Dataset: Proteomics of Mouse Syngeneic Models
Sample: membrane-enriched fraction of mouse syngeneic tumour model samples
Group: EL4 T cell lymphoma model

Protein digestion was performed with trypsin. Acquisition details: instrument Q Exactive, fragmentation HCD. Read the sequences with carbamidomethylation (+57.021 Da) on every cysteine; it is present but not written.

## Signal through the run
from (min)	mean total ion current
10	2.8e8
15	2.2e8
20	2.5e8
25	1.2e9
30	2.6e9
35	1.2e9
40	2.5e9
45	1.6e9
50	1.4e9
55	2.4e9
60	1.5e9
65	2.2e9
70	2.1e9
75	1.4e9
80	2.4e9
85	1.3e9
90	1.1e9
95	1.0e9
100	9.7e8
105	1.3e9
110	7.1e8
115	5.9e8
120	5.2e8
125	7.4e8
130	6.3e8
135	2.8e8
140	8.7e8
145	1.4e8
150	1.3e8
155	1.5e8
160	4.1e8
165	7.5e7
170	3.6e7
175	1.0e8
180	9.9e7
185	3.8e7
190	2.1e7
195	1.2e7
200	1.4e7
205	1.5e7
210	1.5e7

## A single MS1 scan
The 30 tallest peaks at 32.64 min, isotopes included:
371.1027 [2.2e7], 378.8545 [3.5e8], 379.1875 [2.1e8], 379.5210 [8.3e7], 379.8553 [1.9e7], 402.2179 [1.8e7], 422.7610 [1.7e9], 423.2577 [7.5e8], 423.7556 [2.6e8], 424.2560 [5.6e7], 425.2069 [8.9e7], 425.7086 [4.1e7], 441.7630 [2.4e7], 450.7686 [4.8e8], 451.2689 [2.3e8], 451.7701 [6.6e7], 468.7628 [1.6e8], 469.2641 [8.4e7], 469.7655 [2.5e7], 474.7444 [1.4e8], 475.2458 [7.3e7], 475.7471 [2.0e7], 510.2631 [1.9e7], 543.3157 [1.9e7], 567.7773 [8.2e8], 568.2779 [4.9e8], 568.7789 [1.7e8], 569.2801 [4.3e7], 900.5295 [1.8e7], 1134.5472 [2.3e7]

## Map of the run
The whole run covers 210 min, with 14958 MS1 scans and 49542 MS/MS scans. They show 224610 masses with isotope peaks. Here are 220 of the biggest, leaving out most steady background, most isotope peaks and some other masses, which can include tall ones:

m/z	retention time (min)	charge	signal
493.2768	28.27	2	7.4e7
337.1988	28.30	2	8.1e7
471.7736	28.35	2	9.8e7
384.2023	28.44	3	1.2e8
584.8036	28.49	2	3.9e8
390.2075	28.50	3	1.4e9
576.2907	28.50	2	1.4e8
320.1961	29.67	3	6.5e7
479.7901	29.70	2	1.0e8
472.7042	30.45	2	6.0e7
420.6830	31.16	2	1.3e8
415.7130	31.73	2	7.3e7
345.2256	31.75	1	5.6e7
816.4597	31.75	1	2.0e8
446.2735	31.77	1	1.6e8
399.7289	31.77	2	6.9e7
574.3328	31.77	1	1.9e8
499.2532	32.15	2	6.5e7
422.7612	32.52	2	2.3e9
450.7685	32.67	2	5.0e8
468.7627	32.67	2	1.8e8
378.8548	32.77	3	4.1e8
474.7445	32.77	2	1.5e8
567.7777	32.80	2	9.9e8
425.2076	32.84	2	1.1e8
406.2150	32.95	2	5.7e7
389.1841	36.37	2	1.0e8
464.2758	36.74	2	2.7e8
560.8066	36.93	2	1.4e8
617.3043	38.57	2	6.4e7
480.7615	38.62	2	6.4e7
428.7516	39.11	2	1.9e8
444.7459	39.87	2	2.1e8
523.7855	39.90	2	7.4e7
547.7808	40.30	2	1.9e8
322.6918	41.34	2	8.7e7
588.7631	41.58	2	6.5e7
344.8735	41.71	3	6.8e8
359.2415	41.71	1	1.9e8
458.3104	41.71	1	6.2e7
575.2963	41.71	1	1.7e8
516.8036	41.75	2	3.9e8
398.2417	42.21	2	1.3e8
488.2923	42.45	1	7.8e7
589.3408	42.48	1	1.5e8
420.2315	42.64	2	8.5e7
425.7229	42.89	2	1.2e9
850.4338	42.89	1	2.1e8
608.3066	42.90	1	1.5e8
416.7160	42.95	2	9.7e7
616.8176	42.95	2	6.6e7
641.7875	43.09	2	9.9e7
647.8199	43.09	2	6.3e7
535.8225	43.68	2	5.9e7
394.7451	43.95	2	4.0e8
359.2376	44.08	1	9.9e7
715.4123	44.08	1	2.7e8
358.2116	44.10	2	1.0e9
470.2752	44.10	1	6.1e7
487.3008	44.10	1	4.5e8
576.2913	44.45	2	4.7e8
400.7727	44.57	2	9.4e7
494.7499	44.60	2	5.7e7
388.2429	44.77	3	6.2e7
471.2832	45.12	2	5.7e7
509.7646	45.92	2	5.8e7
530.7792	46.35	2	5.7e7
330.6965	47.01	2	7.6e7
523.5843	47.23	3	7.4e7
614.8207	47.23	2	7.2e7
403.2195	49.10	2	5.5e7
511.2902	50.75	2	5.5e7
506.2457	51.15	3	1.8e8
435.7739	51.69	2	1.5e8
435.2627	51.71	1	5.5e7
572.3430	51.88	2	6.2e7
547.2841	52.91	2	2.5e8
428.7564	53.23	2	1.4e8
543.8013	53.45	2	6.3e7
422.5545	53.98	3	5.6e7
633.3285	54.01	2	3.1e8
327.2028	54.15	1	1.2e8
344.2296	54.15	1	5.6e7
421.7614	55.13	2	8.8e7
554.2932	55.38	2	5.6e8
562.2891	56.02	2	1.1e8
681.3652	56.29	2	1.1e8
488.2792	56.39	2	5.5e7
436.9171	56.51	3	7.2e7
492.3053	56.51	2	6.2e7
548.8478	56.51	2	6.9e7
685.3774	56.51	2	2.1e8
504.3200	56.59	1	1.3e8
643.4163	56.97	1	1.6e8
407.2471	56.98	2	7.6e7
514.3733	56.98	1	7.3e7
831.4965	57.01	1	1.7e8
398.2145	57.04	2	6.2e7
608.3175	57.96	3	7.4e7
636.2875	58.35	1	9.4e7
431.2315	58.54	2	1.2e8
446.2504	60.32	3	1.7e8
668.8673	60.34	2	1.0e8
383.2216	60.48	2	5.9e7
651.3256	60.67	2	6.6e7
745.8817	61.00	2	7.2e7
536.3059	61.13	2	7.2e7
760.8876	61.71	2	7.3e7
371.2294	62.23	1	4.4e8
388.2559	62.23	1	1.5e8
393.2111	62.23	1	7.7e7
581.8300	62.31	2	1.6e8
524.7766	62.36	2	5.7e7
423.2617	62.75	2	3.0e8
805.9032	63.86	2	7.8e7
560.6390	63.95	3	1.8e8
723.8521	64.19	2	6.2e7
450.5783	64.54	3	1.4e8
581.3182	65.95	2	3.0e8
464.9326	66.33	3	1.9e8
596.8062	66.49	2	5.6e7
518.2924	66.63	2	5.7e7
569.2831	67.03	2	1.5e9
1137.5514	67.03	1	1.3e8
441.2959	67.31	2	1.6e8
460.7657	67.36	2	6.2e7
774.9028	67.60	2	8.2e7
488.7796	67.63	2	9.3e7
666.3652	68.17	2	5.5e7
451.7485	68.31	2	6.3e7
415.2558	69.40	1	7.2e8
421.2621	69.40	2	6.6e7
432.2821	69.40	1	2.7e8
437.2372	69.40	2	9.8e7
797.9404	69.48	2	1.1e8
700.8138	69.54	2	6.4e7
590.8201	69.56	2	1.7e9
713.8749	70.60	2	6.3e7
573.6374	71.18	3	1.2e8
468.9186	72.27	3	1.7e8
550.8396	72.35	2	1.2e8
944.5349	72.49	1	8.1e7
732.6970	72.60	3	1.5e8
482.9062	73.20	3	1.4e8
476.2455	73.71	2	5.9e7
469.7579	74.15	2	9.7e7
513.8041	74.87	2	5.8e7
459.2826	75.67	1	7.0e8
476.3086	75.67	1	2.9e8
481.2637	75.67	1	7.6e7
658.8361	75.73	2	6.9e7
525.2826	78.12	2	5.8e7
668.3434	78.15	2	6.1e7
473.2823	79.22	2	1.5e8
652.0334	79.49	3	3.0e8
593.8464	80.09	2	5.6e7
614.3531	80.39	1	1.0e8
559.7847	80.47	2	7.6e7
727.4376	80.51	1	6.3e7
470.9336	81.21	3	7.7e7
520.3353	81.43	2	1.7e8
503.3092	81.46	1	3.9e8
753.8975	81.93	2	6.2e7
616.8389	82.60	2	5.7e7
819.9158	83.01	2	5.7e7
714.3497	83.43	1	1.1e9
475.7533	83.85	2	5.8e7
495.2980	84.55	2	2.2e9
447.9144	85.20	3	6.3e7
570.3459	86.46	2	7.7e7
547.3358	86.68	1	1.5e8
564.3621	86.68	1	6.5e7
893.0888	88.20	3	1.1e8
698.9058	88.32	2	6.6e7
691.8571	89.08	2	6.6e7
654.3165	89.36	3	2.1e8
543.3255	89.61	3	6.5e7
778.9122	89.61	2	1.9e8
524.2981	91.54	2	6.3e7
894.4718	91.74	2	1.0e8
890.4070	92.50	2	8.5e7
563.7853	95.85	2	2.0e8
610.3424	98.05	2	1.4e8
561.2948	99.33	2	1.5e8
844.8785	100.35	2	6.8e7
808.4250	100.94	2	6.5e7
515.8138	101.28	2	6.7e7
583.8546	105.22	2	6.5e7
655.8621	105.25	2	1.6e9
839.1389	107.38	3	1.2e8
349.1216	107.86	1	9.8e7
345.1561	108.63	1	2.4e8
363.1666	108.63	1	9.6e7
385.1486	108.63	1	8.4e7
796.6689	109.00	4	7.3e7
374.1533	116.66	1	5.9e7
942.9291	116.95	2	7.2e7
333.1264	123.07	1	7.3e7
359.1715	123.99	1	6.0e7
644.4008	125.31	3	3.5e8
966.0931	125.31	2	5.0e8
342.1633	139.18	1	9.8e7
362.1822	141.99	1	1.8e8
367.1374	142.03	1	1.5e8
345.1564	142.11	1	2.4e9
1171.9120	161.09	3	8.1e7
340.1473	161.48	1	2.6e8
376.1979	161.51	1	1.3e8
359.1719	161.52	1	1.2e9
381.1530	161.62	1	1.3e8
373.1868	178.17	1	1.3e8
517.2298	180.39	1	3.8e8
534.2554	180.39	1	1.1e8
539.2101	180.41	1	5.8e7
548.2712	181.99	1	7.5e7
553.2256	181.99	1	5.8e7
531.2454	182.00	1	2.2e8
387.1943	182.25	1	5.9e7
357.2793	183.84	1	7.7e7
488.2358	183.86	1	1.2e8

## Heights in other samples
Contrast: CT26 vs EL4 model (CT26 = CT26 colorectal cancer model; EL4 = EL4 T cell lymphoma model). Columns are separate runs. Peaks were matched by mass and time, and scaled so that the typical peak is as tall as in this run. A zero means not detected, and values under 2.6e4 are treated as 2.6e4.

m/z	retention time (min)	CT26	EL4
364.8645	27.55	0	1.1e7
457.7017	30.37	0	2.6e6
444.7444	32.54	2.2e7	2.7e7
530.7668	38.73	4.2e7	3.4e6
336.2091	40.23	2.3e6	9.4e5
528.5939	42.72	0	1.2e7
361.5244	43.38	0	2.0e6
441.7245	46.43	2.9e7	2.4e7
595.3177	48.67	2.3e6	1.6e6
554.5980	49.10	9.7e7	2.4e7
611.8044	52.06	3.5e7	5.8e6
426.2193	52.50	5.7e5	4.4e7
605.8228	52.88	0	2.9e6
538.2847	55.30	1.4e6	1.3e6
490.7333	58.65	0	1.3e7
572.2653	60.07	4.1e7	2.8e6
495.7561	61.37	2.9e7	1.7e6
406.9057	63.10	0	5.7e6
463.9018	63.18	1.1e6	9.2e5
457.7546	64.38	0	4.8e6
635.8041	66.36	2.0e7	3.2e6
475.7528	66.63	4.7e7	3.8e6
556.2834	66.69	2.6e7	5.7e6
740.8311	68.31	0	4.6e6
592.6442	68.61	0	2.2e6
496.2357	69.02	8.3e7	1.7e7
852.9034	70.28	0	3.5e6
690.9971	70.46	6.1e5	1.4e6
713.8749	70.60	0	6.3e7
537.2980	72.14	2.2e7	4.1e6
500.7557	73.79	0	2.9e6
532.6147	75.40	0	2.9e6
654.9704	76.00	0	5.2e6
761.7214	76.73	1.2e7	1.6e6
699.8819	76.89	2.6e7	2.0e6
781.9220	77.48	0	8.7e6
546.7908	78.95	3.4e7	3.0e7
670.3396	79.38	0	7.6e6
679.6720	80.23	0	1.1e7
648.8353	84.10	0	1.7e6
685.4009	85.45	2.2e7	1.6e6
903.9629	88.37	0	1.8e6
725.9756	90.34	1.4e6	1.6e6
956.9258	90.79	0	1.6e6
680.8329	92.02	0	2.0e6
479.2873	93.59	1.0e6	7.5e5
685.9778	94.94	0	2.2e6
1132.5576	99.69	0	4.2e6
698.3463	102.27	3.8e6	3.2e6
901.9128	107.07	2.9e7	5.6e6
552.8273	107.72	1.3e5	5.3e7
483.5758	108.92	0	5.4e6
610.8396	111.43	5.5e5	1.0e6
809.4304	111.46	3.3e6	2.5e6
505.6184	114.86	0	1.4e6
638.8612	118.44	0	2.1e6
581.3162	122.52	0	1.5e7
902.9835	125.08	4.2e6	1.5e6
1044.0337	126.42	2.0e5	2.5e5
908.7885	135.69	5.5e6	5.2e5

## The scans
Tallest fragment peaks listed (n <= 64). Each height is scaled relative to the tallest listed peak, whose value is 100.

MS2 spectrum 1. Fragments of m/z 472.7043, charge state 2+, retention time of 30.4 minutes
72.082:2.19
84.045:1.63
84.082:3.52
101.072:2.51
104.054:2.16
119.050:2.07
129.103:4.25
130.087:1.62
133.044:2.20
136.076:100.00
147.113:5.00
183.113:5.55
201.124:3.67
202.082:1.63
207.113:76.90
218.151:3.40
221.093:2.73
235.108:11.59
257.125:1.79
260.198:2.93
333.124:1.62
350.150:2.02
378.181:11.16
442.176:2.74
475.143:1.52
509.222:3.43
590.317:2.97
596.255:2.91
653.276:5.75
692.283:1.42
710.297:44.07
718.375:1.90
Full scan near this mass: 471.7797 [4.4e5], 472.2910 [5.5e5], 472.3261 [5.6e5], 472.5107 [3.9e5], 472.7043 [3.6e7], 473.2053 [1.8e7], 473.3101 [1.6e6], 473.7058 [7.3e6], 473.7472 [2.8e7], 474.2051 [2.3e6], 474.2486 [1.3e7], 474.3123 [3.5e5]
Peptide matches:
1. AYGGSMCAK - almost certain, 99%
Source protein: Large ribosomal subunit protein eL34 (Rpl34, Q9D1R9)
Peak assignments:
84.082,immonium K-NH3
104.054,immonium M
129.103,y1-H2O
130.087,y1-NH3
133.044,immonium C(cam)
136.076,immonium Y
147.113,y1
201.124,y2-NH3
202.082,internal GGS
207.113,a2
218.151,y2
221.093,internal YG
235.108,b2
333.124,internal GGSM
378.181,y3
509.222,y4
596.255,y5
653.276,y6
692.283,y7-H2O
710.297,y7

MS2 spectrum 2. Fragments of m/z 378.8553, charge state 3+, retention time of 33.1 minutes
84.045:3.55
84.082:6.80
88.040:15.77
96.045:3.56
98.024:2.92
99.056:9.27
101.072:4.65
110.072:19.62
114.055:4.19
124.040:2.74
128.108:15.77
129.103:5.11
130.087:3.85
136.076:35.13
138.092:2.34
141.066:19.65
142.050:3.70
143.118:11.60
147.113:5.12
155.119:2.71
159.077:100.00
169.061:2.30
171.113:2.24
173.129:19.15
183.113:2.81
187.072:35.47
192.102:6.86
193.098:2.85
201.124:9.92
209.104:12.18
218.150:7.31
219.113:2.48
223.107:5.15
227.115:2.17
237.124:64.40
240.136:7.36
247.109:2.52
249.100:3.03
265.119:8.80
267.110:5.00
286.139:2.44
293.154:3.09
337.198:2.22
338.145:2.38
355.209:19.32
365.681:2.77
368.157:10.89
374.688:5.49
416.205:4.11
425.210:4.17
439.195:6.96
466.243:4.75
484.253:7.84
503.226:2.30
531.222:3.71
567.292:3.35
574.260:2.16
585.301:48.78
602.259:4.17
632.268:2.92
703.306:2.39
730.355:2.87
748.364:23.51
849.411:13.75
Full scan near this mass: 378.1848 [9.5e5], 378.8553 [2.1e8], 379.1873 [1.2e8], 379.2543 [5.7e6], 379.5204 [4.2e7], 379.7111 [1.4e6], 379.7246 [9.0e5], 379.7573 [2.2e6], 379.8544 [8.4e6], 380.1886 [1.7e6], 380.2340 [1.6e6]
Peptide matches:
1. DAVTYTEHAK - almost certain, 99%
Source protein: Histone H4 (H4c1, P62806)
Peak assignments:
84.045,immonium E-H2O
84.082,immonium K-NH3
88.040,a1
110.072,immonium H
129.103,y1-H2O
130.087,y1-NH3
136.076,immonium Y
143.118,internal AV-CO
147.113,y1
159.077,a2
169.061,b2-H2O
171.113,internal AV
187.072,b2
201.124,y2-NH3
209.104,internal HA
218.150,y2
237.124,internal TY-CO
247.109,internal TY-H2O
249.100,internal EH-H2O
265.119,internal TY
267.110,internal EH
286.139,b3
293.154,y5++
337.198,y3-H2O
338.145,internal EHA
355.209,y3
365.681,y6-H2O++
368.157,internal TEH
374.688,y6++
416.205,y7-H2O++
425.210,y7++
439.195,internal TEHA
466.243,y4-H2O
484.253,y4
531.222,internal YTEH
567.292,y5-H2O
585.301,y5
730.355,y6-H2O
748.364,y6
849.411,y7

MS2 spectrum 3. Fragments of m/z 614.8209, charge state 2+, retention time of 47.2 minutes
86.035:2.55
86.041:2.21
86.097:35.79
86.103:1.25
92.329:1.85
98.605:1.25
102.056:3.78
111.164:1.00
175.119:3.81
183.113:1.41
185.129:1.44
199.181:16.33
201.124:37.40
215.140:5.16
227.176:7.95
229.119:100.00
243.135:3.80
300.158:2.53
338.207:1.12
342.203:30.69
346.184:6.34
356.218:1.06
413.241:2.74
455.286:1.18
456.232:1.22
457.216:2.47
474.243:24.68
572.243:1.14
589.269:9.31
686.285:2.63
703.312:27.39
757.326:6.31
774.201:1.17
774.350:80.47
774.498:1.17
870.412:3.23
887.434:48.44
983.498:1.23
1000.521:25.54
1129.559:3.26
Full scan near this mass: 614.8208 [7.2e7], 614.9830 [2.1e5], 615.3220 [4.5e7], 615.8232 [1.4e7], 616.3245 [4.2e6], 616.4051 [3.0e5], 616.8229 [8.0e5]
Peptide matches:
1. VEIIANDQGNR - almost certain, 99%
Source protein: Heat shock cognate 71 kDa protein (Hspa8, P63017) (or a close relative)
Peak assignments:
86.097,immonium L/I
102.056,immonium E
175.119,y1
185.129,internal IA
199.181,internal II-CO
201.124,a2
215.140,internal EI-CO
227.176,internal II
229.119,b2
243.135,internal EI
338.207,internal EII-H2O
342.203,b3
346.184,y3
356.218,internal EII
455.286,b4
456.232,y4-H2O
457.216,y4-NH3
474.243,y4
572.243,y5-NH3
589.269,y5
686.285,y6-NH3
703.312,y6
757.326,y7-NH3
774.350,y7
870.412,y8-NH3
887.434,y8
983.498,y9-NH3
1000.521,y9
1129.559,y10

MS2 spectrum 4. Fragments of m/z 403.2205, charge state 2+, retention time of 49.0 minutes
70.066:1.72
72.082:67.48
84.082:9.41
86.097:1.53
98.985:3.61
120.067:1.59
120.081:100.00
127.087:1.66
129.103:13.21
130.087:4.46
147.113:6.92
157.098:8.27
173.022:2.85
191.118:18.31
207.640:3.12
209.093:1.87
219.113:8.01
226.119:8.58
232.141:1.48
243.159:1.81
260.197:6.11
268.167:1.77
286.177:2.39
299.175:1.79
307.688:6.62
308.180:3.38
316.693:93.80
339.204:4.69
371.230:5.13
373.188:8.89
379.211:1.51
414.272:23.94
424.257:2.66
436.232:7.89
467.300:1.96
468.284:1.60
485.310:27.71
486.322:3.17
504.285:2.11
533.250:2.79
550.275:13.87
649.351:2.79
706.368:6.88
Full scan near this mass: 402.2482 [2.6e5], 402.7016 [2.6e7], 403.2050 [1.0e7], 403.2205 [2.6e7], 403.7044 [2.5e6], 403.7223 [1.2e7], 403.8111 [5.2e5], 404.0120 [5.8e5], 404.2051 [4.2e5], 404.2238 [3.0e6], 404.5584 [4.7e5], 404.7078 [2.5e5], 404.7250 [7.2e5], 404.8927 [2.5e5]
Peptide matches:
1. VGVNGFGR - almost certain, 99%
Source protein: Glyceraldehyde-3-phosphate dehydrogenase (Gapdh, P16858)
Peak assignments:
72.082,immonium V
120.081,immonium F
129.103,a2
157.098,b2
232.141,y2
379.211,y3
436.232,y4
533.250,y5-NH3
550.275,y5
649.351,y6
706.368,y7

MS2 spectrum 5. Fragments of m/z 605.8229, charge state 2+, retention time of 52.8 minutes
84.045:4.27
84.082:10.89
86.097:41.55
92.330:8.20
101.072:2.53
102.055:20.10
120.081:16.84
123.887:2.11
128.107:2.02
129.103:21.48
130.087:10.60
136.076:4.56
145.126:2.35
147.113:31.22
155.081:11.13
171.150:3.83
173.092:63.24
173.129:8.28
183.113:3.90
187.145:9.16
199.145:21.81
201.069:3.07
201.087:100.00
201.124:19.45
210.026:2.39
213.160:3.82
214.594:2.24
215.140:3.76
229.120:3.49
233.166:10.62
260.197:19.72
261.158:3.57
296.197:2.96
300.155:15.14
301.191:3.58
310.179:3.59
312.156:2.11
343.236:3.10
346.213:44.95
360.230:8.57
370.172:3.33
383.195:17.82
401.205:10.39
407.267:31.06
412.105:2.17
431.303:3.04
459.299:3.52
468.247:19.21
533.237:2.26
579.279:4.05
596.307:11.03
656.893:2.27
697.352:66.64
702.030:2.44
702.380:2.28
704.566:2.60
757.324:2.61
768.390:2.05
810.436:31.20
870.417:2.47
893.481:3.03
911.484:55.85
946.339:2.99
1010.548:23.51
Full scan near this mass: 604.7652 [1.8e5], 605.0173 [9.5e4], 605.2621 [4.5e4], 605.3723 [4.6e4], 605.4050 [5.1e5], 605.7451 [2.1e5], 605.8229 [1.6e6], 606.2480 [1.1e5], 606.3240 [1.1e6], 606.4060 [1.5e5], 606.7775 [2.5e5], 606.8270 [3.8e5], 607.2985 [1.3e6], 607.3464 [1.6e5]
Peptide matches:
1. AEVTITQGTYK - almost certain, 99%
Source protein: SLAM family member 5 (Cd84, Q18PI6)
Peak assignments:
84.045,immonium E-H2O
84.082,immonium K-NH3
86.097,immonium L/I
101.072,immonium Q
102.055,immonium E
129.103,y1-H2O
130.087,y1-NH3
136.076,immonium Y
147.113,y1
173.092,a2
173.129,internal VT-CO
183.113,internal VT-H2O
187.145,internal TI-CO
201.087,b2
201.124,internal VT
215.140,internal TI
229.120,internal EV
300.155,b3
310.179,y2
383.195,b4-H2O
401.205,b4
468.247,y4
579.279,y5-NH3
596.307,y5
697.352,y6
810.436,y7
893.481,y8-H2O
911.484,y8
1010.548,y9

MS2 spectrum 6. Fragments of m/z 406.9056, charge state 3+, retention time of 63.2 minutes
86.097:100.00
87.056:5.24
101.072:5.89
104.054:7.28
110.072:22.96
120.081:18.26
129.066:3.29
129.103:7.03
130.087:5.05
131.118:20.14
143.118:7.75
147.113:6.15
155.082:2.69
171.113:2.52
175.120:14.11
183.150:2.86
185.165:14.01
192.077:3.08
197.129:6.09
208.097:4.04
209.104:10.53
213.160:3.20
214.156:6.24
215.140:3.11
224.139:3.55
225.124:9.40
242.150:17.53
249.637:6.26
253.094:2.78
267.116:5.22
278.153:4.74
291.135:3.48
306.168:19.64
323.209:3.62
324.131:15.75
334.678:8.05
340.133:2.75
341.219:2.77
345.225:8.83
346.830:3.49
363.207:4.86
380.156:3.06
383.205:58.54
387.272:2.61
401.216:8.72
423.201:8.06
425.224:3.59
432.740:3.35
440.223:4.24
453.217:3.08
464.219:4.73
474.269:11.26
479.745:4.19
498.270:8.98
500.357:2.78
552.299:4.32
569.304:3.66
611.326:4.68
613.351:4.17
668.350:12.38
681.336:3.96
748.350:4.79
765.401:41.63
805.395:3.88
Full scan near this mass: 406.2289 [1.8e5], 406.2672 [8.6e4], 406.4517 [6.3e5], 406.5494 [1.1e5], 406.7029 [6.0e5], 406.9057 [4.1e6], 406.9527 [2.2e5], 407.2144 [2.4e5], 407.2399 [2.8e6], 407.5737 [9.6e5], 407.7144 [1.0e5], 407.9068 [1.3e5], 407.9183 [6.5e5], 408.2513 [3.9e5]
Peptide matches:
1. LQLVPGHEGLR - almost certain, 99%
Source protein: T-cell surface glycoprotein CD5 (Cd5, P13379)
Peak assignments:
86.097,immonium L/I
101.072,immonium Q
110.072,immonium H
143.118,internal GL-CO
155.082,internal PG
171.113,internal GL
175.120,y1
185.165,internal LV-CO
197.129,internal VP
213.160,internal LV
214.156,a2
224.139,b2-H2O
225.124,b2-NH3
242.150,b2
306.168,y5++
324.131,internal GHE
334.678,y6++
341.219,internal QLV
345.225,y3
383.205,y7++
432.740,y8++
474.269,y4
611.326,y5
668.350,y6
765.401,y7

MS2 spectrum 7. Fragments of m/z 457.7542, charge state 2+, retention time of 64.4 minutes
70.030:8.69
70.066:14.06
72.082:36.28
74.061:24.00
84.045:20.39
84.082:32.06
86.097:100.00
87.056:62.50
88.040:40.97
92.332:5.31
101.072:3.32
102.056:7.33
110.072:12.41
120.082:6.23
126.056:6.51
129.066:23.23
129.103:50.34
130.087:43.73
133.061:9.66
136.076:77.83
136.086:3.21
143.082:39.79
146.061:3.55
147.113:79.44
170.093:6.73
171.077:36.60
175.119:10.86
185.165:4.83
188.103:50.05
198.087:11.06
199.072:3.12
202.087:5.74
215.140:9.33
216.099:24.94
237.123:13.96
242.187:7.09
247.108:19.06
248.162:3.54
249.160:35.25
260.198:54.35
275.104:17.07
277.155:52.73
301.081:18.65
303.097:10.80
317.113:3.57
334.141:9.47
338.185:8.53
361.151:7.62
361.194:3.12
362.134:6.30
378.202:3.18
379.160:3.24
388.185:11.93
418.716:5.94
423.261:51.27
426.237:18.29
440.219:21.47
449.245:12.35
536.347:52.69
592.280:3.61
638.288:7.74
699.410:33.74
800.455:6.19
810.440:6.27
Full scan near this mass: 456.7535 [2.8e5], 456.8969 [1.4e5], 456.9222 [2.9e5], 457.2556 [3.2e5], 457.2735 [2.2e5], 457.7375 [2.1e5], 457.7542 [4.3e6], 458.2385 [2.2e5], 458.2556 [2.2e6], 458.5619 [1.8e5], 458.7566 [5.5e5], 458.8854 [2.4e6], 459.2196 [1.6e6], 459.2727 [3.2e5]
Peptide matches:
1. NTYLYLK - almost certain, 99%
Source protein: T-cell surface glycoprotein CD3 epsilon chain (Cd3e, P22646)
Peak assignments:
74.061,immonium T
84.082,immonium K-NH3
86.097,immonium L/I
87.056,a1
129.103,y1-H2O
130.087,y1-NH3
136.076,immonium Y
147.113,y1
188.103,a2
198.087,b2-H2O
199.072,b2-NH3
216.099,b2
242.187,y2-H2O
249.160,internal YL-CO
260.198,y2
277.155,internal YL
361.151,b3-H2O
362.134,b3-NH3
378.202,internal TYL
379.160,b3
423.261,y3
440.219,internal YLY
449.245,parent-NH3++
536.347,y4
638.288,b5-NH3
699.410,y5
800.455,y6

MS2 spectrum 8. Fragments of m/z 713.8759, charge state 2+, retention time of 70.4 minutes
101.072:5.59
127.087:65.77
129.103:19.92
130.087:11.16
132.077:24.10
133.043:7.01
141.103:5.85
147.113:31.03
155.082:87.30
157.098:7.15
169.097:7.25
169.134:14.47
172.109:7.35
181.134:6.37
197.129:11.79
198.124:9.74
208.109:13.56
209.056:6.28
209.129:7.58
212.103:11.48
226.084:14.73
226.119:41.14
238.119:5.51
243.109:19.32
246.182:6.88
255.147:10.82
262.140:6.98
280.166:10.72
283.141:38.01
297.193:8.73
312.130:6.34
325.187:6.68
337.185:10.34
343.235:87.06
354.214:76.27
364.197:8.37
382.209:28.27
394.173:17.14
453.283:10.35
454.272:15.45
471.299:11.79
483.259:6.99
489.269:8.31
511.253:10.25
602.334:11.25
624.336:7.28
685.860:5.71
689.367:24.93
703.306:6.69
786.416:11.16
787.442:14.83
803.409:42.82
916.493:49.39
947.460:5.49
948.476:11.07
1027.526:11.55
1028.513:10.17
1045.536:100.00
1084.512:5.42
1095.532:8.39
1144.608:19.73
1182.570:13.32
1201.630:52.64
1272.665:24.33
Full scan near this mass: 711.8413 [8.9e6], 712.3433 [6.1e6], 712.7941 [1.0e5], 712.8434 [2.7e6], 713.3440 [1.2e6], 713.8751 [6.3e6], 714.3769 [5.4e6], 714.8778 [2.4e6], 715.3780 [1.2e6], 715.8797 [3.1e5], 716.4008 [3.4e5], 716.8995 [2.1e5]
Peptide matches:
1. GPAGVELNSMQPVK - almost certain, 99%
Source protein: Solute carrier family 2, facilitated glucose transporter member 3 (Slc2a3, P32037)
Peak assignments:
101.072,immonium Q
127.087,a2
129.103,y1-H2O
130.087,y1-NH3
141.103,internal PA-CO
147.113,y1
155.082,b2
157.098,internal GV
169.097,internal PA
169.134,internal PV-CO
197.129,internal PV
198.124,a3
208.109,b3-H2O
226.119,b3
246.182,y2
255.147,a4
283.141,b4
325.187,internal QPV
343.235,y3
354.214,a5
364.197,b5-H2O
382.209,b5
453.283,y4-H2O
454.272,y4-NH3
471.299,y4
483.259,a6
511.253,b6
602.334,y5
624.336,b7
689.367,y6
803.409,y7
916.493,y8
1027.526,y9-H2O
1028.513,y9-NH3
1045.536,y9
1084.512,b11
1144.608,y10
1201.630,y11
1272.665,y12

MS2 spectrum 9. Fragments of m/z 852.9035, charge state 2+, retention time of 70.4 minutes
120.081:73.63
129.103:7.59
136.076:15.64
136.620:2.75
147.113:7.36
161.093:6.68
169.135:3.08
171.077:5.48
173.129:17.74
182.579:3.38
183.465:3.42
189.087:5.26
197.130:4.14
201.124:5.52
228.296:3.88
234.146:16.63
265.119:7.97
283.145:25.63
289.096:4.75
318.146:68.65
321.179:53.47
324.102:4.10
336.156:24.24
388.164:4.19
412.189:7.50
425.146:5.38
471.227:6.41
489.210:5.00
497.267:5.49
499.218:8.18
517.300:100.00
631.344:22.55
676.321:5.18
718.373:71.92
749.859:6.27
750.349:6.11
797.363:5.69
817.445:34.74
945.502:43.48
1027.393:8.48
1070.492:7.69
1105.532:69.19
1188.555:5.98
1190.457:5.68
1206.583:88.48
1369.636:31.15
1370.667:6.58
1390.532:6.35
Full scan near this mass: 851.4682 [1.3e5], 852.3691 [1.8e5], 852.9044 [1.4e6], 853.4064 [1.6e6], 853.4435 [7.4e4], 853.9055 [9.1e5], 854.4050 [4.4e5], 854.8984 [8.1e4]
Peptide matches:
1. STFYTCQVSNPVSSK - almost certain, 99%
Source protein: CD48 antigen (Cd48, P18181)
Peak assignments:
120.081,immonium F
129.103,y1-H2O
136.076,immonium Y
147.113,y1
161.093,a2
169.135,internal PV-CO
171.077,b2-H2O
189.087,b2
197.130,internal PV
234.146,y2
265.119,internal YT
289.096,internal CQ
318.146,b3-H2O
321.179,y3
336.156,b3
388.164,internal CQV
412.189,internal TFY
471.227,a4
489.210,internal TCQV
499.218,b4
517.300,y5
631.344,y6
676.321,y12-H2O++
718.373,y7
749.859,y13-H2O++
750.349,y13-NH3++
817.445,y8
945.502,y9
1105.532,y10
1206.583,y11
1369.636,y12

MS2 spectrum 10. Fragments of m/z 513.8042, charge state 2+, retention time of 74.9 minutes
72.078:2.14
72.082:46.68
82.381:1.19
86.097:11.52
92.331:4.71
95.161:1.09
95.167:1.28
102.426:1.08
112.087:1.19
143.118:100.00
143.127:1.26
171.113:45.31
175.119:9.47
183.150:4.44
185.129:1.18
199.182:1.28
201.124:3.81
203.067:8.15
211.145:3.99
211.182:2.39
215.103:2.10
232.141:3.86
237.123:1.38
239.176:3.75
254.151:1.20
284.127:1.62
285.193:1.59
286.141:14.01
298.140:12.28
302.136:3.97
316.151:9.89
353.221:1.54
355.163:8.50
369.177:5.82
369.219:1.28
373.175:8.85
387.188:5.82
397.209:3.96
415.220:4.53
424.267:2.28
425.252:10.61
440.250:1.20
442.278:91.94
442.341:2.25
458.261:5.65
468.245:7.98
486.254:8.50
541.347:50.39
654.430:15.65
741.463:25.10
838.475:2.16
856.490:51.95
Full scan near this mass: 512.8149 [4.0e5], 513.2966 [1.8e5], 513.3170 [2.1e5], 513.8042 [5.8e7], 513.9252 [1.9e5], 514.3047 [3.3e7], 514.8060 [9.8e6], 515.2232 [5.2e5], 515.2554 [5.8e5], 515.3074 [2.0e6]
Peptide matches:
1. AVDSLVPIGR - almost certain, 99%
Source protein: ATP synthase F(1) complex subunit alpha, mitochondrial (Atp5f1a, Q03265)
Peak assignments:
72.082,immonium V
86.097,immonium L/I
112.087,immonium R-NH3
143.118,a2
171.113,b2
175.119,y1
183.150,internal PI-CO
201.124,internal SL
203.067,internal DS
211.145,internal PI
215.103,internal VD
232.141,y2
284.127,internal VDS-H2O
286.141,b3
298.140,internal DSL-H2O
302.136,internal VDS
316.151,internal DSL
355.163,b4-H2O
373.175,b4
415.220,internal VDSL
424.267,y4-H2O
425.252,y4-NH3
442.278,y4
458.261,a5
468.245,b5-H2O
486.254,b5
541.347,y5
654.430,y6
741.463,y7
838.475,y8-H2O
856.490,y8

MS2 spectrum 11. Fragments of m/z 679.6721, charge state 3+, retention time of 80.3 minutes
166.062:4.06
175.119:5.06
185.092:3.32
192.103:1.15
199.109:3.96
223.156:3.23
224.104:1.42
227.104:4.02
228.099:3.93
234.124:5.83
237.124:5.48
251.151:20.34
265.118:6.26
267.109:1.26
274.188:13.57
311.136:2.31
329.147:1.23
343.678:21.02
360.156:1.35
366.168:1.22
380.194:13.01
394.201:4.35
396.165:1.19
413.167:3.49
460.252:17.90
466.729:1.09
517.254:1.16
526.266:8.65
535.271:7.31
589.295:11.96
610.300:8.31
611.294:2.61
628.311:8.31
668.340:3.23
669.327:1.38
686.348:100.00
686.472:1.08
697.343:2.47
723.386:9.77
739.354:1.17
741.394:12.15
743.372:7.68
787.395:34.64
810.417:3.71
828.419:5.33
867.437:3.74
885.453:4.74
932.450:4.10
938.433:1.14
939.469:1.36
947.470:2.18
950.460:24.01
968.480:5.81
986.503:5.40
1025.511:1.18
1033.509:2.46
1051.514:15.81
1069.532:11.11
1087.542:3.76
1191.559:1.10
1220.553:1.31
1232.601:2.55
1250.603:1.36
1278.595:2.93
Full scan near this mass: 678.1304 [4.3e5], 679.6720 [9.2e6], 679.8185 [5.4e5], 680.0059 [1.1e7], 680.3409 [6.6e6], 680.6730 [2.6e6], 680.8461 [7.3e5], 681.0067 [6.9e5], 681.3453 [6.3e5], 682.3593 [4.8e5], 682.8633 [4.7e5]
Peptide matches:
1. LHEFTISGTTYTPEGEVR - almost certain, 99%
Source protein: Sarcoplasmic/endoplasmic reticulum calcium ATPase 3 (Atp2a3, Q64518)
Peak assignments:
175.119,y1
199.109,internal TP
223.156,a2
227.104,internal PE
237.124,internal TY-CO
251.151,b2
265.118,internal TY
267.109,internal HE
274.188,y2
343.678,y6++
366.168,internal TTY
380.194,b3
394.201,y7++
413.167,internal PEGE
460.252,y4
466.729,y8-H2O++
517.254,y9-H2O++
535.271,b10-H2O++
589.295,y5
610.300,b5-H2O
628.311,b5
668.340,y6-H2O
669.327,y6-NH3
686.348,y6
723.386,b6-H2O
741.394,b6
787.395,y7
810.417,b7-H2O
828.419,b7
867.437,b8-H2O
885.453,b8
932.450,y8-H2O
950.460,y8
968.480,b9-H2O
986.503,b9
1051.514,y9
1069.532,b10-H2O
1087.542,b10
1191.559,y11-H2O
1232.601,b11-H2O
1250.603,b11
1278.595,y12-H2O

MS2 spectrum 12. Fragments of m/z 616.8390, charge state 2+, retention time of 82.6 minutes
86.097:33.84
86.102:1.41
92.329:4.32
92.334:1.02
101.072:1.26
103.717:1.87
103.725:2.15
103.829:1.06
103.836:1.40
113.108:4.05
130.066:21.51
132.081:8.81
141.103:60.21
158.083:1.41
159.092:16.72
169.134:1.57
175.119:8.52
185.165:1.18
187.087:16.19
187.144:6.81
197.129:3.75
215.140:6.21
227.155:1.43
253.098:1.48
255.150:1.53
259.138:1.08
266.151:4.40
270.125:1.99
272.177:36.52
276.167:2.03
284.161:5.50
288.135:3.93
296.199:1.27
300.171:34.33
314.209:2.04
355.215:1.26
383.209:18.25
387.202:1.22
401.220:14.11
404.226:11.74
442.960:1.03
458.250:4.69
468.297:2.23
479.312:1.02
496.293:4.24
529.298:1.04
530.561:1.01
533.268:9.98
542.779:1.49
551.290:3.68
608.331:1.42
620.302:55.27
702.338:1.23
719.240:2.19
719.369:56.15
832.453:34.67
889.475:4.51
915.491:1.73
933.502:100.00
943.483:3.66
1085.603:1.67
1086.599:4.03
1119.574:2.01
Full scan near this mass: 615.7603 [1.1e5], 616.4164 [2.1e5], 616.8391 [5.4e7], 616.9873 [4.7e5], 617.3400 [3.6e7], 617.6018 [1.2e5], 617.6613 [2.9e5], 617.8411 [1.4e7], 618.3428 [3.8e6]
Peptide matches:
1. LWTLVSEQTR - almost certain, 99%
Source protein: Large ribosomal subunit protein uL15 (Rpl27a, P14115)
Peak assignments:
86.097,immonium L/I
101.072,immonium Q
159.092,immonium W
175.119,y1
187.144,internal TL-CO
197.129,internal TL-H2O
215.140,internal TL
259.138,y2-NH3
270.125,internal WT-H2O
272.177,a2
276.167,y2
288.135,internal WT
296.199,internal TLV-H2O
300.171,b2
314.209,internal TLV
383.209,b3-H2O
387.202,y3-NH3
401.220,b3
404.226,y3
458.250,y8-H2O++
496.293,b4-H2O
533.268,y4
551.290,y9-H2O++
620.302,y5
702.338,y6-NH3
719.369,y6
832.453,y7
915.491,y8-H2O
933.502,y8
1119.574,y9

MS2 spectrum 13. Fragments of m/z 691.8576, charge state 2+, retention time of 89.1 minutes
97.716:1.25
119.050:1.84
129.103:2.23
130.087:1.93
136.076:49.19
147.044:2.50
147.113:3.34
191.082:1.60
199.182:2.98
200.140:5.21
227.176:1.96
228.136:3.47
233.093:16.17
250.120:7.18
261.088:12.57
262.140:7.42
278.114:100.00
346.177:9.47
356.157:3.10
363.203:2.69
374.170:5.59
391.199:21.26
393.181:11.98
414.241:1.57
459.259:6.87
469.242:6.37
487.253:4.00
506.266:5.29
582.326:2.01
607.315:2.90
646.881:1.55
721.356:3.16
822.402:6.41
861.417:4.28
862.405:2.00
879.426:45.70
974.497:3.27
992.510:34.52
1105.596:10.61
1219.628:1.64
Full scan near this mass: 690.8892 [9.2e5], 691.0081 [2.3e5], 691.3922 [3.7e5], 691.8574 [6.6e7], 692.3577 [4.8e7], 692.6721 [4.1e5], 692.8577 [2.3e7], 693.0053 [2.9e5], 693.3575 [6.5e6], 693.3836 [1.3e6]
Peptide matches:
1. YNILGTNTIMDK - almost certain, 99%
Source protein: Heterogeneous nuclear ribonucleoprotein U (Hnrnpu, Q8VEK3)
Peak assignments:
129.103,y1-H2O
130.087,y1-NH3
136.076,immonium Y
147.113,y1
199.182,internal IL-CO
200.140,internal NI-CO
227.176,internal IL
228.136,internal NI
250.120,a2
261.088,b2-NH3
262.140,y2
278.114,b2
346.177,internal TIM
363.203,a3
374.170,b3-NH3
391.199,b3
393.181,y3
487.253,b4-NH3
506.266,y4
607.315,y5
721.356,y6
822.402,y7
861.417,y8-H2O
862.405,y8-NH3
879.426,y8
974.497,y9-H2O
992.510,y9
1105.596,y10
1219.628,y11

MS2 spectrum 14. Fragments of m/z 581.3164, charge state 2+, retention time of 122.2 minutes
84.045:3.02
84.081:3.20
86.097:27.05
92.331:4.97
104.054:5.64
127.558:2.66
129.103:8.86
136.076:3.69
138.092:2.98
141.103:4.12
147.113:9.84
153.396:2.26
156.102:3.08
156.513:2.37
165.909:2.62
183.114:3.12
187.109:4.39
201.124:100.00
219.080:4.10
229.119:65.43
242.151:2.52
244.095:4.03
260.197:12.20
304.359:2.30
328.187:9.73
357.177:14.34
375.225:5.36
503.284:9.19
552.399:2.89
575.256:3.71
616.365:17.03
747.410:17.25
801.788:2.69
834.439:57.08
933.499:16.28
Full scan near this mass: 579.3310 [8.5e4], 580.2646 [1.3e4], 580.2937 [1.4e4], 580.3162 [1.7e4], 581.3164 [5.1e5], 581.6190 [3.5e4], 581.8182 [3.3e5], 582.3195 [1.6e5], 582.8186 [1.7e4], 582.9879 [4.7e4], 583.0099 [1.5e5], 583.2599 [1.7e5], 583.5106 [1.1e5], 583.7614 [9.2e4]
Peptide matches:
1. DLVSMIQDLK - almost certain, 99%
Source protein: Receptor-type tyrosine-protein phosphatase C (Ptprc, P06800)
Peak assignments:
84.045,immonium Q-NH3
84.081,immonium K-NH3
86.097,immonium L/I
104.054,immonium M
129.103,y1-H2O
147.113,y1
187.109,internal VS
201.124,a2
219.080,internal SM
229.119,b2
242.151,internal IQ
244.095,internal QD
260.197,y2
328.187,b3
357.177,internal IQD
375.225,y3
503.284,y4
616.365,y5
747.410,y6
834.439,y7
933.499,y8

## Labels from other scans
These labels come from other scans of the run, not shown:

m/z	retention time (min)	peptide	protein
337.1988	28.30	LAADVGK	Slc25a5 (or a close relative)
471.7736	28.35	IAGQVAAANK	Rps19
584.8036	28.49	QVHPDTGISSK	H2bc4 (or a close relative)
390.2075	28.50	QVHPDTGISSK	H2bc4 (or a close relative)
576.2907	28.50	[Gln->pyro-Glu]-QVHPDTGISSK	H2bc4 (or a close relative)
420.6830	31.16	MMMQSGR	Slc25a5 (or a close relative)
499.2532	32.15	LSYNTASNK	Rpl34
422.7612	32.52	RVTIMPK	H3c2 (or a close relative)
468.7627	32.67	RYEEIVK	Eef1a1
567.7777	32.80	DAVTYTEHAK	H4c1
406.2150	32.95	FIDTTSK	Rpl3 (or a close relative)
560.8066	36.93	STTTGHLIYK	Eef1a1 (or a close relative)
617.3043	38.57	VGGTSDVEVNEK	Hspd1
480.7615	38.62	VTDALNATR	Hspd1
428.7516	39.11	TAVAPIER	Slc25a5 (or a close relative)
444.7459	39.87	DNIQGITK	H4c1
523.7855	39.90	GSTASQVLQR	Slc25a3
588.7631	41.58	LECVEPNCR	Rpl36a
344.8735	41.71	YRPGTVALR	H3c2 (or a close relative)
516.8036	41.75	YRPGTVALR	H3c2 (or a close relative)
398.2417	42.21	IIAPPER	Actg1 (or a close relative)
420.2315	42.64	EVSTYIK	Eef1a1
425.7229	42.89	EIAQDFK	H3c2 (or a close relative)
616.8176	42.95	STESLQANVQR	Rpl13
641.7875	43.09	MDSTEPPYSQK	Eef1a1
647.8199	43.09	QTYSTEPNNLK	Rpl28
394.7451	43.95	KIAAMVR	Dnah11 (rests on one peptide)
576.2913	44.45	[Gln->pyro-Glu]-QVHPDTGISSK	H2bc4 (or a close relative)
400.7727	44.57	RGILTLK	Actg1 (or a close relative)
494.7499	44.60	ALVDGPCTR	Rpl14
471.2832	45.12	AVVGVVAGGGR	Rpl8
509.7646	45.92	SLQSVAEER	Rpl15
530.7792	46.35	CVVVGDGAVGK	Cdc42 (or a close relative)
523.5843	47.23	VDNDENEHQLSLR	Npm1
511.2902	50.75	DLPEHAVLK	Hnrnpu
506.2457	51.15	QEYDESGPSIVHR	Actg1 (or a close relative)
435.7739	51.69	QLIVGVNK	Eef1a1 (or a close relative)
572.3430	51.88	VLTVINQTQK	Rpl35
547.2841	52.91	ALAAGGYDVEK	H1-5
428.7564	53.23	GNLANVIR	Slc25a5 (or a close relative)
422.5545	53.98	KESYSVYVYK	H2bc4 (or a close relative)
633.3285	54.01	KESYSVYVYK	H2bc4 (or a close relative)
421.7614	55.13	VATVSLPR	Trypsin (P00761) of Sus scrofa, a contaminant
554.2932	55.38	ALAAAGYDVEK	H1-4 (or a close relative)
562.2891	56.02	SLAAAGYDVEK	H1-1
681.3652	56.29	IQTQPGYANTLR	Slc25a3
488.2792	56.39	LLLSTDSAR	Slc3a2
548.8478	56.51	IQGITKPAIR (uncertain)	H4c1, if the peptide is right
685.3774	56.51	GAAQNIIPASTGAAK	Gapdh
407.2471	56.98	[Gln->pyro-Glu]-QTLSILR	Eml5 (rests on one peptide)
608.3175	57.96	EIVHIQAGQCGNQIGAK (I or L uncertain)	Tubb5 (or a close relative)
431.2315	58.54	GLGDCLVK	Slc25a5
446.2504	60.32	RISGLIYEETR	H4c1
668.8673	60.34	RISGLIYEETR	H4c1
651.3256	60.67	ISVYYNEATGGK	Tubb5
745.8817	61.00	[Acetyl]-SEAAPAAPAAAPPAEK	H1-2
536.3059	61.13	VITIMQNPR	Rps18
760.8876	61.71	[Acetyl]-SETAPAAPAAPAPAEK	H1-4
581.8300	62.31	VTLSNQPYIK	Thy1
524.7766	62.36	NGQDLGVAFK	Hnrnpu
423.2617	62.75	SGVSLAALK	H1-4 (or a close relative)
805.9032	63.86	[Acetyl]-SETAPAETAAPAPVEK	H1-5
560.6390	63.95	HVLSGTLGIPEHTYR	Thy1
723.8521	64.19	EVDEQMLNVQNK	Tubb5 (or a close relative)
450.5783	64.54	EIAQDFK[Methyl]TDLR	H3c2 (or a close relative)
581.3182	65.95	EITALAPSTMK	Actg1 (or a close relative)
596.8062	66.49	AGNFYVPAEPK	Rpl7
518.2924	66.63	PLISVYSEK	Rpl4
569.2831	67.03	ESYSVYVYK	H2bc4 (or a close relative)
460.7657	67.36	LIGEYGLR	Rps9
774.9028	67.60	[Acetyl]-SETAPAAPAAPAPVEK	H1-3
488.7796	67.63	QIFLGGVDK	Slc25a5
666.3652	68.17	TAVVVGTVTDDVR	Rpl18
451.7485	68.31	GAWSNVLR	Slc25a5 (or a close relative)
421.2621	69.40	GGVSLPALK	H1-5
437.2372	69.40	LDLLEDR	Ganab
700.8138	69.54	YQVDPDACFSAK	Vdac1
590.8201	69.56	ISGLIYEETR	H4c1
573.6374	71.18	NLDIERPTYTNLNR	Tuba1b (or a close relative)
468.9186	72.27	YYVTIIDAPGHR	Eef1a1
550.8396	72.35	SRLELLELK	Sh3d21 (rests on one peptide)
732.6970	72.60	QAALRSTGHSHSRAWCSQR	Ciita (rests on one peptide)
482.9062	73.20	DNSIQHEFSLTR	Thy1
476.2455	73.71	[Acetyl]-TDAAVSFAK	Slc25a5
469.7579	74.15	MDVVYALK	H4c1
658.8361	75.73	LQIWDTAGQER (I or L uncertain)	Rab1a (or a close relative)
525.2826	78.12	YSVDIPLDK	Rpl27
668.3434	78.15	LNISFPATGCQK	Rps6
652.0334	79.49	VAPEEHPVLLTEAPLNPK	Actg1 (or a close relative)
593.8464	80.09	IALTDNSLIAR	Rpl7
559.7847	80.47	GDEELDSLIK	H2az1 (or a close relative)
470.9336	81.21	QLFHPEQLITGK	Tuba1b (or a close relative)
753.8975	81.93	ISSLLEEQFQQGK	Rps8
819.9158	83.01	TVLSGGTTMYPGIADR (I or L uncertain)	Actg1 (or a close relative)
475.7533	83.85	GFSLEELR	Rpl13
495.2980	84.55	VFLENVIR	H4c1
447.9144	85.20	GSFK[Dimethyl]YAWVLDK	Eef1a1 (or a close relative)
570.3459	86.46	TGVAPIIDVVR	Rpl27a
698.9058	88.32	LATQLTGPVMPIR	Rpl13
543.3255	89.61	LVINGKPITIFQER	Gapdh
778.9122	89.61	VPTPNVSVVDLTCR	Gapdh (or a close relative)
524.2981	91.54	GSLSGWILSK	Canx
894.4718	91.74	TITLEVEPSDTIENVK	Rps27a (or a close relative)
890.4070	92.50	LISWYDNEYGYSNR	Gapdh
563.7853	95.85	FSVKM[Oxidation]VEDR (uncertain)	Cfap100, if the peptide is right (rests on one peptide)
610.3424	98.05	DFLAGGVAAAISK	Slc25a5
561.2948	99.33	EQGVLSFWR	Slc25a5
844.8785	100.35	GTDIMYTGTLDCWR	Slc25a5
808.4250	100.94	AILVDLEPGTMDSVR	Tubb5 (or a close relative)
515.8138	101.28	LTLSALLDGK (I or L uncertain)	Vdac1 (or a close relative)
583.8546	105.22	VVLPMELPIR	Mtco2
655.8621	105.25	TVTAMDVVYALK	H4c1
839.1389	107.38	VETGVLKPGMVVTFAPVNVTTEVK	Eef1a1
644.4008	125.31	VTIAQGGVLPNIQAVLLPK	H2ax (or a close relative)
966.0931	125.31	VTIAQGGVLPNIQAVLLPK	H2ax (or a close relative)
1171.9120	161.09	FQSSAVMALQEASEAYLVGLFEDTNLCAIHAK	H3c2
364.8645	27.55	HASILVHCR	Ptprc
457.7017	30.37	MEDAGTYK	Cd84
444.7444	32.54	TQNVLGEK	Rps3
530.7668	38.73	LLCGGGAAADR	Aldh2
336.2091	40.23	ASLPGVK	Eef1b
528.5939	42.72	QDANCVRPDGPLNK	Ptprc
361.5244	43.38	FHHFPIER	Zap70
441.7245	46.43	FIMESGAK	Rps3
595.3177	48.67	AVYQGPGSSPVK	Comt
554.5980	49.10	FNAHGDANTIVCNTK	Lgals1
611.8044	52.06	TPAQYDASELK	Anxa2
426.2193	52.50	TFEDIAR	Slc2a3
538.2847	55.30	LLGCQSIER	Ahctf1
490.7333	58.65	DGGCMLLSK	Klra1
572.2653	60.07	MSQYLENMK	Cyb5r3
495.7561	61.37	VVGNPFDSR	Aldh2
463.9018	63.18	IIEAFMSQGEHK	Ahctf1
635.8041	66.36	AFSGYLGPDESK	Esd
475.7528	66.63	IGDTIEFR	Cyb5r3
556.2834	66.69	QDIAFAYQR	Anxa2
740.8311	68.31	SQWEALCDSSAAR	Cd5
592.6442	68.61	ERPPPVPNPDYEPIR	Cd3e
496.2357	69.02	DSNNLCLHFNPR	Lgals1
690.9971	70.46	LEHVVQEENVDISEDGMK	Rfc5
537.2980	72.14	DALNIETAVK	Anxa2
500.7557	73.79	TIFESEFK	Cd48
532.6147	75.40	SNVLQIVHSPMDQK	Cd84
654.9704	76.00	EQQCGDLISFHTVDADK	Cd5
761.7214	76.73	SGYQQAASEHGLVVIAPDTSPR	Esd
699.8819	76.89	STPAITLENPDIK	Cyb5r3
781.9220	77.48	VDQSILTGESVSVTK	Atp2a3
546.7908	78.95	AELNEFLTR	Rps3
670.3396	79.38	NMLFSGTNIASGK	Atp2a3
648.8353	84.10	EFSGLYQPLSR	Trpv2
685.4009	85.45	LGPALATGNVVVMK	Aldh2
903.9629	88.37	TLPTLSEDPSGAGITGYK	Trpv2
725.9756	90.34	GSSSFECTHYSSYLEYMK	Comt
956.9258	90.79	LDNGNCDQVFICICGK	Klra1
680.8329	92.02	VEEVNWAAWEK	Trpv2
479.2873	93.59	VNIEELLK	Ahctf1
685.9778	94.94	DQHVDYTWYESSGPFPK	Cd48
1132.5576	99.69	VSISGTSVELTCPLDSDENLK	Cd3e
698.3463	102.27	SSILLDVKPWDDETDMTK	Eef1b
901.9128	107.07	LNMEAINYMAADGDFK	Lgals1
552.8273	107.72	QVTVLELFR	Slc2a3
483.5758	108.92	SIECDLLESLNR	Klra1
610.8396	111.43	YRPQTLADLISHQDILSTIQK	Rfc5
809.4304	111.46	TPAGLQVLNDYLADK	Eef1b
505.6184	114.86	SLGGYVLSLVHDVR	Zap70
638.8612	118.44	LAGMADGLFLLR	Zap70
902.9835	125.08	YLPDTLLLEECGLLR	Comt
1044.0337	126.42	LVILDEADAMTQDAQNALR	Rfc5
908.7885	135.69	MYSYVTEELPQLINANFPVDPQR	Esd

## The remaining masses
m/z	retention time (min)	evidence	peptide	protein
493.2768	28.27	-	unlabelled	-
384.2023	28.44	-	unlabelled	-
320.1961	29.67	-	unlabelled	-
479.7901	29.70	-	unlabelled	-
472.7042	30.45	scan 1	AYGGSMCAK	Rpl34
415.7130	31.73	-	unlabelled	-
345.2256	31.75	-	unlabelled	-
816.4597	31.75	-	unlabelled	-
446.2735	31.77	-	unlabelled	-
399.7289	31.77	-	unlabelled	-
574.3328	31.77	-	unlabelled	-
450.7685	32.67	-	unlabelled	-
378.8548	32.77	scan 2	DAVTYTEHAK	H4c1
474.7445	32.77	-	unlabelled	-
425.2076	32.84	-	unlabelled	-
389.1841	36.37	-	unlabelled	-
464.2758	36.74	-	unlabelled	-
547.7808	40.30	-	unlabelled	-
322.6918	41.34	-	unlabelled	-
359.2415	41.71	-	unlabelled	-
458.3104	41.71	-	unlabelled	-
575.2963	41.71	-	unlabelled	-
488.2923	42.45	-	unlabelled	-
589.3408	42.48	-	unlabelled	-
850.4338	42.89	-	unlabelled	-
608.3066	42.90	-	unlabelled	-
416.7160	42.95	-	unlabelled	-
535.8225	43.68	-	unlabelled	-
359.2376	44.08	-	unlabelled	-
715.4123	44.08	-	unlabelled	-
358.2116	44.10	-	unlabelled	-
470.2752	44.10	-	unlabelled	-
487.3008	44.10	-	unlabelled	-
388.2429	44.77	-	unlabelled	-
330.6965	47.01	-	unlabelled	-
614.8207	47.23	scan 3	VEIIANDQGNR	Hspa8 (or a close relative)
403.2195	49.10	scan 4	VGVNGFGR	Gapdh
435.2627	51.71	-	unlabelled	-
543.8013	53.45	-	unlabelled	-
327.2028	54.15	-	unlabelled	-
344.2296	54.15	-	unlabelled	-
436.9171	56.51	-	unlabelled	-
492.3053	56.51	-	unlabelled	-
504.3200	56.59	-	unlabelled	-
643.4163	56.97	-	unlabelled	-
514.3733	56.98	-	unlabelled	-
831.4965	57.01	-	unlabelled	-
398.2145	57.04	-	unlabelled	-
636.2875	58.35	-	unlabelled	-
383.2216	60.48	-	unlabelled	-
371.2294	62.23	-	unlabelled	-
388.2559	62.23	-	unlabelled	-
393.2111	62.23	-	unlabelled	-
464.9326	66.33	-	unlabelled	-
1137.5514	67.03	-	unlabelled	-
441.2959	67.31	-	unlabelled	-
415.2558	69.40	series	probably an ethoxylated polymer, in a series 44.026 Da apart in neutral mass	-
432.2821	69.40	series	probably an ethoxylated polymer, in a series 44.026 Da apart in neutral mass	-
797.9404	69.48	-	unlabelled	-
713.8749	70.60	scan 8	GPAGVELNSMQPVK	Slc2a3
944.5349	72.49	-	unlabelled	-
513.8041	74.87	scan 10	AVDSLVPIGR	Atp5f1a
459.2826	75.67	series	probably an ethoxylated polymer, in a series 44.026 Da apart in neutral mass	-
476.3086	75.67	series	probably an ethoxylated polymer, in a series 44.026 Da apart in neutral mass	-
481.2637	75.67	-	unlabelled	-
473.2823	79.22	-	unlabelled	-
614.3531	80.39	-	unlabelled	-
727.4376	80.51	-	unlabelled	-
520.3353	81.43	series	probably an ethoxylated polymer, in a series 44.026 Da apart in neutral mass	-
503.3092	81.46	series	probably an ethoxylated polymer, in a series 44.026 Da apart in neutral mass	-
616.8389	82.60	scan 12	LWTLVSEQTR	Rpl27a
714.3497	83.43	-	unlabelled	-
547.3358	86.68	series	probably an ethoxylated polymer, in a series 44.026 Da apart in neutral mass	-
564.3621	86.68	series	probably an ethoxylated polymer, in a series 44.026 Da apart in neutral mass	-
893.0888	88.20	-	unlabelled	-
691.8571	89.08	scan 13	YNILGTNTIMDK	Hnrnpu
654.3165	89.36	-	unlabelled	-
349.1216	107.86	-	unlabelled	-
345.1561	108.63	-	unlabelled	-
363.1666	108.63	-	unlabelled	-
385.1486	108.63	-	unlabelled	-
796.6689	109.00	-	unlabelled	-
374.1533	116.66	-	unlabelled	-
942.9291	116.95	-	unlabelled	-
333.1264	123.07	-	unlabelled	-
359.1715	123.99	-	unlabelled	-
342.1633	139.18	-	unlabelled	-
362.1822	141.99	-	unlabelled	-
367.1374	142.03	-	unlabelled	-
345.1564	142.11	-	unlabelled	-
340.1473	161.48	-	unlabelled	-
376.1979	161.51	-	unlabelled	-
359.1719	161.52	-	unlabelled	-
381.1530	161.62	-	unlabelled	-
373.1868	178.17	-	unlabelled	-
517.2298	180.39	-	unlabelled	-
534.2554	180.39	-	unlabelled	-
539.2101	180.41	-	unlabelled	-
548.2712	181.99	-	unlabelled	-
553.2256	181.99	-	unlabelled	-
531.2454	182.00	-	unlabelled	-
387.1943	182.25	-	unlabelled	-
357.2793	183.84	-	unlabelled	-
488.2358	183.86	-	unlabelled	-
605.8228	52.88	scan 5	AEVTITQGTYK	Cd84
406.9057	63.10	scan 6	LQLVPGHEGLR	Cd5
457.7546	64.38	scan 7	NTYLYLK	Cd3e
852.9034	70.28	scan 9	STFYTCQVSNPVSSK	Cd48
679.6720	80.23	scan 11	LHEFTISGTTYTPEGEVR	Atp2a3
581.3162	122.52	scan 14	DLVSMIQDLK	Ptprc

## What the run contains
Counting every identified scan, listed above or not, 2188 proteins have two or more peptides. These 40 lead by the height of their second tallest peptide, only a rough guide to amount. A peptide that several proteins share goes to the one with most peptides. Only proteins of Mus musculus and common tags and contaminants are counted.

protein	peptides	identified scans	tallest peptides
Histone H4 (H4c1, P62806)	19	115	2.2e9 1.7e9 1.6e9
Histone H2B type 1-C/E/G (H2bc4, Q6ZWY9) (or a close relative)	13	99	2.1e9 1.5e9 1.5e9
Histone H2AX (H2ax, P27661) (or a close relative)	17	69	2.1e9 1.5e9 5.0e8
Histone H3.2 (H3c2, P84228)	19	139	2.3e9 1.3e9 1.2e9
Actin, cytoplasmic 2 (Actg1, P63260)	34	245	3.3e8 3.0e8 3.0e8
Histone H1.4 (H1-4, P43274)	9	23	5.6e8 3.0e8 1.7e8
Histone H1.5 (H1-5, P43276)	8	30	2.5e8 2.0e8 7.8e7
Glyceraldehyde-3-phosphate dehydrogenase (Gapdh, P16858)	34	158	2.1e8 1.9e8 1.3e8
Elongation factor 1-alpha 1 (Eef1a1, P10126)	37	164	2.9e8 1.8e8 1.7e8
Thy-1 membrane glycoprotein (Thy1, P01831)	5	22	1.8e8 1.6e8 1.4e8
ADP/ATP translocase 2 (Slc25a5, P51881)	25	84	1.9e8 1.5e8 1.4e8
Ubiquitin-ribosomal protein eS31 fusion protein (Rps27a, P62983)	10	45	1.0e8 1.0e8 2.7e7
Tubulin alpha-1B chain (Tuba1b, P05213) (or a close relative)	35	116	1.2e8 8.5e7 7.7e7
Histone H1.3 (H1-3, P43277)	2	9	2.9e8 8.2e7
Tubulin beta-5 chain (Tubb5, P99024)	36	146	1.1e8 7.4e7 6.6e7
Solute carrier family 25 member 3 (Slc25a3, Q8VEM8)	20	43	1.1e8 7.4e7 4.2e7
Large ribosomal subunit protein eL13 (Rpl13, P47963)	8	16	6.6e7 6.6e7 5.8e7
60 kDa heat shock protein, mitochondrial (Hspd1, P63038)	42	129	6.4e7 6.4e7 5.1e7
Non-selective voltage-gated ion channel VDAC1 (Vdac1, Q60932)	16	68	6.7e7 6.4e7 5.1e7
Large ribosomal subunit protein eL28 (Rpl28, P41105)	10	19	8.0e7 6.3e7 4.2e7
Small ribosomal subunit protein uS13 (Rps18, P62270)	12	29	7.2e7 6.2e7 4.8e7
Large ribosomal subunit protein eL34 (Rpl34, Q9D1R9)	7	11	6.5e7 6.0e7 4.0e7
Heterogeneous nuclear ribonucleoprotein U (Hnrnpu, Q8VEK3)	35	104	6.6e7 5.8e7 5.7e7
Large ribosomal subunit protein uL15 (Rpl27a, P14115)	6	16	7.7e7 5.7e7 3.0e7
Large ribosomal subunit protein uL30 (Rpl7, P14148)	16	36	5.6e7 5.6e7 5.2e7
Small ribosomal subunit protein uS4 (Rps9, Q6ZWN5)	14	31	6.2e7 5.5e7 5.2e7
Large ribosomal subunit protein uL4 (Rpl4, Q9D8E6)	27	65	5.7e7 5.3e7 4.5e7
Solute carrier family 2, facilitated glucose transporter member 3 (Slc2a3, P32037)	9	32	6.3e7 5.3e7 4.7e7
Histone H2A.Z (H2az1, P0C0S6) (or a close relative)	9	23	7.6e7 5.3e7 1.2e7
Histone H1.1 (H1-1, P43275)	7	21	1.1e8 5.3e7 3.0e7
ATP synthase F(1) complex subunit alpha, mitochondrial (Atp5f1a, Q03265)	34	104	5.8e7 5.2e7 5.2e7
Large ribosomal subunit protein uL2 (Rpl8, P62918)	15	34	5.7e7 5.2e7 3.2e7
Large ribosomal subunit protein eL6 (Rpl6, P47911)	15	46	5.4e7 5.1e7 4.6e7
Large ribosomal subunit protein eL18 (Rpl18, P35980)	9	24	5.5e7 5.1e7 3.7e7
Histone H1.2 (H1-2, P15864)	3	9	7.2e7 5.1e7 1.7e6
Large ribosomal subunit protein uL3 (Rpl3, P27659)	21	76	5.7e7 4.9e7 4.0e7
Nucleolin (Ncl, P09405)	28	64	5.4e7 4.9e7 4.8e7
Nucleophosmin (Npm1, Q61937)	15	51	7.4e7 4.9e7 4.5e7
Small ribosomal subunit protein eS8 (Rps8, P62242)	10	33	6.2e7 4.9e7 4.3e7
Calnexin (Canx, P35564)	36	97	6.3e7 4.8e7 4.7e7

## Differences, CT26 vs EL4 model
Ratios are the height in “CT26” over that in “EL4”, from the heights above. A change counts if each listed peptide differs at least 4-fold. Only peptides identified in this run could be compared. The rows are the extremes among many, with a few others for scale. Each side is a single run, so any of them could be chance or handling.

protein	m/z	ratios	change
Aldehyde dehydrogenase, mitochondrial (Aldh2, P47738)	530.7668, 495.7561, 685.4009	12, 17, 14	up in CT26
NADH-cytochrome b5 reductase 3 (Cyb5r3, Q9DCN2)	475.7528, 572.2653, 699.8819	12, 15, 13	up in CT26
S-formylglutathione hydrolase (Esd, Q9R0P3)	635.8041, 761.7214, 908.7885	6.2, 7.5, 11	up in CT26
Annexin A2 (Anxa2, P07356)	611.8044, 556.2834, 537.2980	6, 4.6, 5.4	up in CT26
Galectin-1 (Lgals1, P16045)	554.5980, 496.2357, 901.9128	4.04, 4.9, 5.2	up in CT26
Catechol O-methyltransferase (Comt, O88587)	595.3177, 725.9756, 902.9835	1.4, 0.88, 2.8	no clear difference
Elongation factor 1-beta (Eef1b, O70251)	698.3463, 809.4304, 336.2091	1.2, 1.3, 2.4	no clear difference
Protein ELYS (Ahctf1, Q8CJF7)	538.2847, 463.9018, 479.2873	1.1, 1.2, 1.3	no clear difference
Small ribosomal subunit protein uS3 (Rps3, P62908)	546.7908, 444.7444, 441.7245	1.1, 0.81, 1.2	no clear difference
Replication factor C subunit 5 (Rfc5, Q9D0F6)	690.9971, 610.8396, 1044.0337	0.44, 0.55, 0.8	no clear difference
Transient receptor potential cation channel subfamily V member 2 (Trpv2, Q9WTR1)	680.8329, 903.9629, 648.8353	under 0.013, under 0.014, under 0.015	down in CT26, where it was not detected
Tyrosine-protein kinase ZAP-70 (Zap70, P43404)	638.8612, 361.5244, 505.6184	under 0.012, under 0.013, under 0.019	down in CT26, where it was not detected
SLAM family member 5 (Cd84, Q18PI6)	605.8228, 532.6147, 457.7017	under 0.009, under 0.009, under 0.01	down in CT26, where it was not detected
CD48 antigen (Cd48, P18181)	852.9034, 500.7557, 685.9778	under 0.0074, under 0.009, under 0.012	down in CT26, where it was not detected
T-cell surface glycoprotein CD3 epsilon chain (Cd3e, P22646)	457.7546, 1132.5576, 592.6442	under 0.0054, under 0.0062, under 0.012	down in CT26, where it was not detected
T-cell surface glycoprotein CD5 (Cd5, P13379)	406.9057, 654.9704, 740.8311	under 0.0046, under 0.005, under 0.0057	down in CT26, where it was not detected
T-cell surface glycoprotein YE1/48 (Klra1, P20937)	490.7333, 483.5758, 956.9258	under 0.002, under 0.0048, under 0.016	down in CT26, where it was not detected
Sarcoplasmic/endoplasmic reticulum calcium ATPase 3 (Atp2a3, Q64518)	679.6720, 781.9220, 670.3396	under 0.0024, under 0.003, under 0.0034	down in CT26, where it was not detected
Solute carrier family 2, facilitated glucose transporter member 3 (Slc2a3, P32037)	713.8749, 552.8273, 426.2193	under 0.00041, 0.0025, 0.013	down in CT26
Receptor-type tyrosine-protein phosphatase C (Ptprc, P06800)	581.3162, 528.5939, 364.8645	under 0.0017, under 0.0022, under 0.0024	down in CT26, where it was not detected